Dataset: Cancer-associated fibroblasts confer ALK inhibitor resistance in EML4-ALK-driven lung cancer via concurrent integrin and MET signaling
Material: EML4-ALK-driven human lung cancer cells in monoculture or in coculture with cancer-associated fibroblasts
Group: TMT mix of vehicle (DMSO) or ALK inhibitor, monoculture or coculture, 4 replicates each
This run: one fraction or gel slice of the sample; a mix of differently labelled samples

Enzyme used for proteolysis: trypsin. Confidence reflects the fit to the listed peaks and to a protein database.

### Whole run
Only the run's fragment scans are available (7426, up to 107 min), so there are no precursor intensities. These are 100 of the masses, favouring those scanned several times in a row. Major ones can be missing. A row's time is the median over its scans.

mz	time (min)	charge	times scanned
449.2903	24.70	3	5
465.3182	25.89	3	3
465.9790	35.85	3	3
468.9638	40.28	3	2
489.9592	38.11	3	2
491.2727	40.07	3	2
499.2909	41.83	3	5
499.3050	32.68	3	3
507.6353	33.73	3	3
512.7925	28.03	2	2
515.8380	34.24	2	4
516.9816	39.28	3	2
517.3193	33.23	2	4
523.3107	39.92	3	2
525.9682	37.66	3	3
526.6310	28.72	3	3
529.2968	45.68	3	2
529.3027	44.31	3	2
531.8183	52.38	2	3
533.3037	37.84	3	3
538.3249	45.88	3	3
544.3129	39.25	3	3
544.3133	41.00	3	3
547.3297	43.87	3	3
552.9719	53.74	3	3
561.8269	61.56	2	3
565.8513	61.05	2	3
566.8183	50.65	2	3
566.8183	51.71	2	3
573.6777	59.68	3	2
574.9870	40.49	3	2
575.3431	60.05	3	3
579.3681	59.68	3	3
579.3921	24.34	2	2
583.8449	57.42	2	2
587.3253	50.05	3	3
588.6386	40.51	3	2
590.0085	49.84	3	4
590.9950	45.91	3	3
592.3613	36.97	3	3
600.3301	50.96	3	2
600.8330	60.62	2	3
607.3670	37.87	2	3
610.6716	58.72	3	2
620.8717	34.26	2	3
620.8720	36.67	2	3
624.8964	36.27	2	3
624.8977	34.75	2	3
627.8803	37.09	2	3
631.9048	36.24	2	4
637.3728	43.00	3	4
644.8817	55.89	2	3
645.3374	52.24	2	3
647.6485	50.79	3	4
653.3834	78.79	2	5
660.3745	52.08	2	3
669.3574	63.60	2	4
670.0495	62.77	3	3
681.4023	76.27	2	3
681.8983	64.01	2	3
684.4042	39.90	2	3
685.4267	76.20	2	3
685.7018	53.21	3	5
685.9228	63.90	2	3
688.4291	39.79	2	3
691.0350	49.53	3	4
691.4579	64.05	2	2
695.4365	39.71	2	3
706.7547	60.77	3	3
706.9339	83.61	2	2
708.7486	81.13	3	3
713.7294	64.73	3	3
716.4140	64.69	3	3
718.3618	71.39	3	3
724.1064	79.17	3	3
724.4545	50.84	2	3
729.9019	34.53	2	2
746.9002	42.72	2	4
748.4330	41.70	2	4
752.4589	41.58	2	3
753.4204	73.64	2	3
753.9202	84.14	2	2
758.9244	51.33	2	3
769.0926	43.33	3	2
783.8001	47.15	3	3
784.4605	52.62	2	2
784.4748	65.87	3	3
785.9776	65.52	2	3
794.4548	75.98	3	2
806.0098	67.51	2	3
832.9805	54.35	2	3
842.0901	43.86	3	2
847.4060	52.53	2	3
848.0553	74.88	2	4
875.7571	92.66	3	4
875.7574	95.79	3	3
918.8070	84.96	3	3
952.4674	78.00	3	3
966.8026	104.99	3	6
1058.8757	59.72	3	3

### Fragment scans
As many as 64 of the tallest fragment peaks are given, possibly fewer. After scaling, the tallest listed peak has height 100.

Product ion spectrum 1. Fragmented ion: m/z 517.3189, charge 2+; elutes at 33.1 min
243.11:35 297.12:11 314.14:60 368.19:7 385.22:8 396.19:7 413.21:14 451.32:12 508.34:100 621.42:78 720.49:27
Identified fragments: 243.11 b3, 297.12 b4-NH3, 314.14 b4, 396.19 b5-NH3, 413.21 b5, 451.32 y1, 508.34 y2, 621.42 y3, 720.49 y4
Peptide candidates:
* NAGAVIGK[TMTpro] - firm

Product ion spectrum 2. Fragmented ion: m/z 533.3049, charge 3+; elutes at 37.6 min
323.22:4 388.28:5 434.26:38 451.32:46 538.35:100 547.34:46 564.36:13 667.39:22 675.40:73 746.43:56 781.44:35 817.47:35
Identified fragments: 434.26 b1, 451.32 y1, 538.35 y2, 547.34 b2, 667.39 y3, 675.40 b3, 746.43 b4, 781.44 y4, 817.47 b5
Peptide candidates:
* [TMTpro]-ELQAANESK[TMTpro] - firm

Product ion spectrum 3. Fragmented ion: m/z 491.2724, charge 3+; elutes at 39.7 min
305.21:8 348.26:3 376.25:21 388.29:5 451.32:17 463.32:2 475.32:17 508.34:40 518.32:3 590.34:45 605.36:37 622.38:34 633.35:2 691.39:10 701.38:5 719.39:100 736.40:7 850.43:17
Identified fragments: 305.21 tag ion, 348.26 a1, 376.25 b1, 451.32 y1, 475.32 b2, 508.34 y2, 590.34 b3, 605.36 y3-NH3, 622.38 y3, 691.39 a4, 701.38 b4-H2O, 719.39 b4, 736.40 y4-NH3, 850.43 b5
Peptide candidates:
* [TMTpro]-AVDEMNGK[TMTpro] - firm

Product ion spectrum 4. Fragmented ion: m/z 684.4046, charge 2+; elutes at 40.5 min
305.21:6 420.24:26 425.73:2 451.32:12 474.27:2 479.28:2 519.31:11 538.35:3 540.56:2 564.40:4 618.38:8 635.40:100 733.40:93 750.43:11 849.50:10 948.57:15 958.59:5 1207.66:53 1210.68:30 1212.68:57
Identified fragments: 305.21 tag ion, 420.24 b1, 451.32 y1, 519.31 b2, 538.35 y2, 618.38 b3, 635.40 y3, 733.40 b4, 750.43 y4, 849.50 y5, 948.57 y6
Peptide candidates:
* [TMTpro]-DVVDPSK[TMTpro] - firm

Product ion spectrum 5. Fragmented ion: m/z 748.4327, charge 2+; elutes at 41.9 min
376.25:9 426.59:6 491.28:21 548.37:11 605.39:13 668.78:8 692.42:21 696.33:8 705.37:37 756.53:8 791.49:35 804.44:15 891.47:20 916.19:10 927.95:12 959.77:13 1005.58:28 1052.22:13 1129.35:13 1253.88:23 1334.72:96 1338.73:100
Identified fragments: 376.25 b1, 491.28 b2, 548.37 y2, 605.39 y3, 692.42 y4, 705.37 b4, 791.49 y5, 804.44 b5, 891.47 b6, 1005.58 y7
Peptide candidates:
* [TMTpro]-ADVDVSGPK[TMTpro] - firm

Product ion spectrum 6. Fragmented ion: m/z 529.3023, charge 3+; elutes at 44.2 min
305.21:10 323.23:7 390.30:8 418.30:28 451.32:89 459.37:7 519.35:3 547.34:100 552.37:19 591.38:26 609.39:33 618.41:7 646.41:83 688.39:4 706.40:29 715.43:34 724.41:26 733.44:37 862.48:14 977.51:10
Identified fragments: 305.21 tag ion, 390.30 a1, 418.30 b1, 451.32 y1, 519.35 a2, 547.34 b2, 591.38 y3-H2O, 609.39 y3, 618.41 a3, 646.41 b3, 706.40 y4-H2O, 715.43 b4-H2O, 724.41 y4, 733.44 b4, 862.48 b5, 977.51 b6
Peptide candidates:
* [TMTpro]-IEVSEDGTK[TMTpro] - firm

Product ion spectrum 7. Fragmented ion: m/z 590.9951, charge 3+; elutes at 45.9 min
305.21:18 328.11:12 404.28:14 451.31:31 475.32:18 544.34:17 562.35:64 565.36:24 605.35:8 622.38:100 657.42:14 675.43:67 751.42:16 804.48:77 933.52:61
Identified fragments: 305.21 tag ion, 404.28 b1, 451.31 y1, 475.32 b2, 544.34 b3-H2O, 562.35 b3, 565.36 y2, 605.35 y3-NH3, 622.38 y3, 657.42 b4-H2O, 675.43 b4, 751.42 y4, 804.48 b5, 933.52 b6
Peptide candidates:
* [TMTpro]-VASLEESEGNK[TMTpro] - firm

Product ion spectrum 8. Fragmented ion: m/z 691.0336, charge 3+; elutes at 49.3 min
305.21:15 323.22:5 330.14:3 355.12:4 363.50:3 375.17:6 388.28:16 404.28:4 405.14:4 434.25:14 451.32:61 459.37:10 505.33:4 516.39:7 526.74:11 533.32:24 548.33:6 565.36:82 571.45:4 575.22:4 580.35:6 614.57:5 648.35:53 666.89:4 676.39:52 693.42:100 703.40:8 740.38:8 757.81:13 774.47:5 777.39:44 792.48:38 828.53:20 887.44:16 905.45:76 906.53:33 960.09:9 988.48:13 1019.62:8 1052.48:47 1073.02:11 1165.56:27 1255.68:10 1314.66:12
Identified fragments: 405.14 int. EQM[Oxidation], 434.25 b1, 451.32 y1, 505.33 a2, 533.32 b2, 548.33 y2-NH3, 565.36 y2, 648.35 b3, 676.39 y3-NH3, 693.42 y3, 774.47 y4-H2O, 777.39 b4, 792.48 y4, 887.44 b5-H2O, 905.45 b5, 906.53 y5, 988.48 b6-CH4SO, 1019.62 y6, 1052.48 b6, 1165.56 b7
Peptide candidates:
* [TMTpro]-EVDEQM[Oxidation]LNVQNK[TMTpro] - firm

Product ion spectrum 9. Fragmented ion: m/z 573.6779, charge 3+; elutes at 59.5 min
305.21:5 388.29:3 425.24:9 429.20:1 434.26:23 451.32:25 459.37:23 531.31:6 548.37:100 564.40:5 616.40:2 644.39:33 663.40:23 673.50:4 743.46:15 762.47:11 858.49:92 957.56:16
Identified fragments: 305.21 tag ion, 425.24 int. PLVD, 429.20 int. DVVD, 434.26 b1, 451.32 y1, 531.31 b2, 548.37 y2, 616.40 a3, 644.39 b3, 663.40 y3, 743.46 b4, 762.47 y4, 858.49 b5, 957.56 b6
Peptide candidates:
* [TMTpro]-EPLVDVVDPK[TMTpro] - firm

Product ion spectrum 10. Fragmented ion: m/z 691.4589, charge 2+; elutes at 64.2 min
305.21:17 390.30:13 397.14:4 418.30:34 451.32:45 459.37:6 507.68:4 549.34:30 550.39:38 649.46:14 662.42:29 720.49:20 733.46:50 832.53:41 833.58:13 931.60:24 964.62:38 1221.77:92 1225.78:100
Identified fragments: 305.21 tag ion, 390.30 a1, 418.30 b1, 451.32 y1, 549.34 b2, 550.39 y2, 649.46 y3, 662.42 b3, 720.49 y4, 733.46 b4, 832.53 b5, 833.58 y5, 931.60 b6, 964.62 y6
Peptide candidates:
* [TMTpro]-LMLAVVK[TMTpro] - firm

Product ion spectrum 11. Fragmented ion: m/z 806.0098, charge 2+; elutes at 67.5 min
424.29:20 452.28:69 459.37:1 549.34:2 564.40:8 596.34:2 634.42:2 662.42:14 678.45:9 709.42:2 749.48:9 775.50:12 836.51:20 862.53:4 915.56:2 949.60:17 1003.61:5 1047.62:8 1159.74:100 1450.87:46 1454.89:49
Identified fragments: 424.29 a1, 452.28 b1, 564.40 y2, 596.34 int. PILSAN, 634.42 a3, 662.42 b3, 678.45 y3, 749.48 y4, 775.50 b4, 836.51 y5, 862.53 b5, 915.56 b6-H2O, 949.60 y6, 1047.62 b7, 1159.74 y8
Peptide candidates:
* [TMTpro]-FPILSANIK[TMTpro] - firm

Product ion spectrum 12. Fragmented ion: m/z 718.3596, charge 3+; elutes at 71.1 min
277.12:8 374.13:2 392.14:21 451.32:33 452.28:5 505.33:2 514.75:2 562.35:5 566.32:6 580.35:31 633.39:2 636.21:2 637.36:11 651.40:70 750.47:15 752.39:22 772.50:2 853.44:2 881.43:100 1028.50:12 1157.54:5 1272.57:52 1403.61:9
Identified fragments: 277.12 int. EF, 374.13 int. DEF-H2O, 392.14 int. DEF, 451.32 y1, 452.28 b1, 562.35 y2-H2O, 566.32 b2, 633.39 y3-H2O, 637.36 b3, 651.40 y3, 750.47 y4, 752.39 b4, 853.44 a5, 881.43 b5, 1028.50 b6, 1157.54 b7, 1272.57 b8, 1403.61 b9
Peptide candidates:
* [TMTpro]-FNADEFEDMVAEK[TMTpro] - firm

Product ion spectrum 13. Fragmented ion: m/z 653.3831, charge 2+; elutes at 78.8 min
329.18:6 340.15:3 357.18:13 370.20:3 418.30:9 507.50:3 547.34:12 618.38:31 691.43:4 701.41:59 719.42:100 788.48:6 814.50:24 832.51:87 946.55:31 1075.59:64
Identified fragments: 357.18 int. INE, 418.30 b1, 547.34 b2, 618.38 b3, 691.43 a4, 701.41 b4-H2O, 719.42 b4, 814.50 b5-H2O, 832.51 b5, 946.55 b6, 1075.59 b7
Peptide candidates:
* [TMTpro]-LEATINELV - firm

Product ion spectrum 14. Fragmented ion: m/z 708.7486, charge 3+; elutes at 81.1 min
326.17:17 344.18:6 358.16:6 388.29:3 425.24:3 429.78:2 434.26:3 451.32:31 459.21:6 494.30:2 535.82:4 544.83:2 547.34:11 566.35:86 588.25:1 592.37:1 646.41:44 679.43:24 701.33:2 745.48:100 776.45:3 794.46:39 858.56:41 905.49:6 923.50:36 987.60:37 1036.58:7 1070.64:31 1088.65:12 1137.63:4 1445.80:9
Identified fragments: 326.17 int. LET-H2O, 344.18 int. LET, 358.16 int. LED, 434.26 b1, 451.32 y1, 459.21 int. TLED, 547.34 b2, 566.35 y2, 646.41 b3, 679.43 y3, 745.48 b4, 776.45 y4-H2O, 794.46 y4, 858.56 b5, 905.49 y5-H2O, 923.50 y5, 987.60 b6, 1036.58 y6, 1070.64 b7-H2O, 1088.65 b7, 1137.63 y7, 1445.80 b10
Peptide candidates:
* [TMTpro]-EIVVLETLEDIDK[TMTpro] - firm

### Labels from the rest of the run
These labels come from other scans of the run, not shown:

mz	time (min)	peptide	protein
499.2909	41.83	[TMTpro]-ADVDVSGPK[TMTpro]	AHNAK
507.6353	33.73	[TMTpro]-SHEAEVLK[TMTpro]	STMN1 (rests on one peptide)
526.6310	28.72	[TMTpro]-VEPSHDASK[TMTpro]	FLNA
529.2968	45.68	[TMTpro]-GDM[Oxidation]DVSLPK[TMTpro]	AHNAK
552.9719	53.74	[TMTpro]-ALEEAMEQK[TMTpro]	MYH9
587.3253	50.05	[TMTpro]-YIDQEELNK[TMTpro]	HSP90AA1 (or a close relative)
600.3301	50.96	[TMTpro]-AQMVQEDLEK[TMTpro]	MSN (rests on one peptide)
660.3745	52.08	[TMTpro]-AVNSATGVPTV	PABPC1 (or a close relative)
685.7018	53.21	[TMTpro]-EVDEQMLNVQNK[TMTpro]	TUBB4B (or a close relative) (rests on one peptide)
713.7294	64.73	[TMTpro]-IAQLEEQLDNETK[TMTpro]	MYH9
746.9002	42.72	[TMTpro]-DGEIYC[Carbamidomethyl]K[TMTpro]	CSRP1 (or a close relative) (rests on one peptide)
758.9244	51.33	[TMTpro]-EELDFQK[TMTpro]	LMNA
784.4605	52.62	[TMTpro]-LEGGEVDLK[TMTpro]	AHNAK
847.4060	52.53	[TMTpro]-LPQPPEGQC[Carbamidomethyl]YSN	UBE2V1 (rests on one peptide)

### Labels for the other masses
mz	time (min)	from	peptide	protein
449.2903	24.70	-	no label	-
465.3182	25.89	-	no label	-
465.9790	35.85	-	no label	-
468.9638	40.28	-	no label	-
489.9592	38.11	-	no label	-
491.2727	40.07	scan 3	[TMTpro]-AVDEMNGK[TMTpro]	PABPC1 (or a close relative)
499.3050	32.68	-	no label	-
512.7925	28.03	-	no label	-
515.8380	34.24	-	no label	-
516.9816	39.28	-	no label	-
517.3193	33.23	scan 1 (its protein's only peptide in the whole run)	NAGAVIGK[TMTpro]	HNRNPK (rests on one peptide)
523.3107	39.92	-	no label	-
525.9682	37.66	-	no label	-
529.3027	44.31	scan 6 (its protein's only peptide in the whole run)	[TMTpro]-IEVSEDGTK[TMTpro]	SERPINE2 (rests on one peptide)
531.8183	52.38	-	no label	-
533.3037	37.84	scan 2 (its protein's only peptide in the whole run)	[TMTpro]-ELQAANESK[TMTpro]	SWAP70 (rests on one peptide)
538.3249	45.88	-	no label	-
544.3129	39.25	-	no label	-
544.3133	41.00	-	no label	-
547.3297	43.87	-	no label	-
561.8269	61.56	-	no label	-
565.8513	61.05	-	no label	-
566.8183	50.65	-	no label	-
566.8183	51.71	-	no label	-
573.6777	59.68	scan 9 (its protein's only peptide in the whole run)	[TMTpro]-EPLVDVVDPK[TMTpro]	PRMT1 (rests on one peptide)
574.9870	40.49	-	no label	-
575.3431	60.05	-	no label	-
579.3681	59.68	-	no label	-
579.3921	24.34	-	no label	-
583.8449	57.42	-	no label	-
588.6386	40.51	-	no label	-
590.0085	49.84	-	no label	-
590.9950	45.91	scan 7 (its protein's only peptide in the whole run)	[TMTpro]-VASLEESEGNK[TMTpro]	CKAP4 (rests on one peptide)
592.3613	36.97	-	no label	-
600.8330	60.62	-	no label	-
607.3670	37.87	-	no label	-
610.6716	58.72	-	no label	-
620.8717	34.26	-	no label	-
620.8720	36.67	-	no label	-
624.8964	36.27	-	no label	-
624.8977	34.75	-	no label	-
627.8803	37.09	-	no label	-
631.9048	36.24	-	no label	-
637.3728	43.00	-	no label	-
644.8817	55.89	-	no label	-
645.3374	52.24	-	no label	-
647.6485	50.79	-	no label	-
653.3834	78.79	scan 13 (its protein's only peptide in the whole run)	[TMTpro]-LEATINELV	TXN (rests on one peptide)
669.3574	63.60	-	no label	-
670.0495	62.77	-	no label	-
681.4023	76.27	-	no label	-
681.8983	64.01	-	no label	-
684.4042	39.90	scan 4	[TMTpro]-DVVDPSK[TMTpro]	FLNB
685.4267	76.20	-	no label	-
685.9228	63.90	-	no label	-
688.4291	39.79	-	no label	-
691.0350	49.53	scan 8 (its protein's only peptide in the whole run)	[TMTpro]-EVDEQM[Oxidation]LNVQNK[TMTpro]	TUBB4B (or a close relative) (rests on one peptide)
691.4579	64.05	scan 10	[TMTpro]-LMLAVVK[TMTpro]	ANXA6
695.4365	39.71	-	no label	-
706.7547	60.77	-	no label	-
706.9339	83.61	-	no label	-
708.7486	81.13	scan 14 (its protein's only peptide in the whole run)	[TMTpro]-EIVVLETLEDIDK[TMTpro]	RCN1 (rests on one peptide)
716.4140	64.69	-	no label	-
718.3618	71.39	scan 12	[TMTpro]-FNADEFEDMVAEK[TMTpro]	RPL10
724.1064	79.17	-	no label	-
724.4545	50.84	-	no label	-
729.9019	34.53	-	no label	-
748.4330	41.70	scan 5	[TMTpro]-ADVDVSGPK[TMTpro]	AHNAK
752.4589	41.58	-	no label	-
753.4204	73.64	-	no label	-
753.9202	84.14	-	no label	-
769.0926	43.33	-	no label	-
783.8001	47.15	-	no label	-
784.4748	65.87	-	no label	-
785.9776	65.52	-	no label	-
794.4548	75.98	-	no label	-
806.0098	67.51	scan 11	[TMTpro]-FPILSANIK[TMTpro]	NT5E
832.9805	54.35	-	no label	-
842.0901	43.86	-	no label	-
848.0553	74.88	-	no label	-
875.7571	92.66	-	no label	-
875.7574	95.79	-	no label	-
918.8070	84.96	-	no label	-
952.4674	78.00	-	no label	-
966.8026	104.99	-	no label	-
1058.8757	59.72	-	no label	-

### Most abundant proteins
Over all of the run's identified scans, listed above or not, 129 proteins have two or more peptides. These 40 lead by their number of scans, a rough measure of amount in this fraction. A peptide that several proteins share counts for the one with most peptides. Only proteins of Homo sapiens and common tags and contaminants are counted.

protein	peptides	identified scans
Neuroblast differentiation-associated protein AHNAK (AHNAK, Q09666)	21	37
Filamin-C (FLNC, Q14315)	4	11
Ribosome-binding protein 1 (RRBP1, Q9P2E9)	9	10
Microtubule-associated protein 4 (MAP4, P27816)	5	10
Myosin-9 (MYH9, P35579)	4	10
Protein disulfide-isomerase (P4HB, P07237)	3	9
Adenylyl cyclase-associated protein 1 (CAP1, Q01518)	4	8
Dystonin (DST, Q03001)	7	7
Filamin-A (FLNA, P21333)	5	7
Ras GTPase-activating-like protein IQGAP1 (IQGAP1, P46940)	4	7
14-3-3 protein eta (YWHAH, Q04917)	3	7
Heat shock protein HSP 90-alpha (HSP90AA1, P07900) (or a close relative)	3	7
Polyadenylate-binding protein 1 (PABPC1, P11940) (or a close relative)	3	7
Microtubule-associated protein 1A (MAP1A, P78559)	5	6
A-kinase anchor protein 12 (AKAP12, Q02952)	5	6
Prelamin-A/C (LMNA, P02545)	4	6
Cytoplasmic dynein 1 heavy chain 1 (DYNC1H1, Q14204)	3	6
Annexin A6 (ANXA6, P08133)	3	6
Septin-7 (SEPTIN7, Q16181)	2	6
DNA repair protein RAD50 (RAD50, Q92878)	5	5
Alpha-actinin-4 (ACTN4, O43707)	4	5
LIM domain only protein 7 (LMO7, Q8WWI1)	4	5
Filamin-B (FLNB, O75369)	3	5
Dihydrolipoyl dehydrogenase, mitochondrial (DLD, P09622)	3	5
Prostaglandin reductase 1 (PTGR1, Q14914)	2	5
Large ribosomal subunit protein uL16 (RPL10, P27635)	2	5
Myoferlin (MYOF, Q9NZM1)	4	4
Microtubule-actin cross-linking factor 1, isoforms 1/2/3/4/5 (MACF1, Q9UPN3)	4	4
Spectrin beta chain, non-erythrocytic 1 (SPTBN1, Q01082)	3	4
Prolow-density lipoprotein receptor-related protein 1 (LRP1, Q07954)	3	4
Uveal autoantigen with coiled-coil domains and ankyrin repeats (UACA, Q9BZF9)	3	4
Heat shock 70 kDa protein 4 (HSPA4, P34932)	3	4
Radixin (RDX, P35241)	3	4
Signal peptide peptidase (HM13, Q8TCT9)	3	4
Spectrin alpha chain, non-erythrocytic 1 (SPTAN1, Q13813)	3	4
N-alpha-acetyltransferase 15, NatA auxiliary subunit (NAA15, Q9BXJ9)	2	4
Fumarate hydratase, mitochondrial (FH, P07954)	2	4
Kinectin (KTN1, Q86UP2)	2	4
Endoplasmin (HSP90B1, P14625)	2	4
Alpha-actinin-1 (ACTN1, P12814)	2	4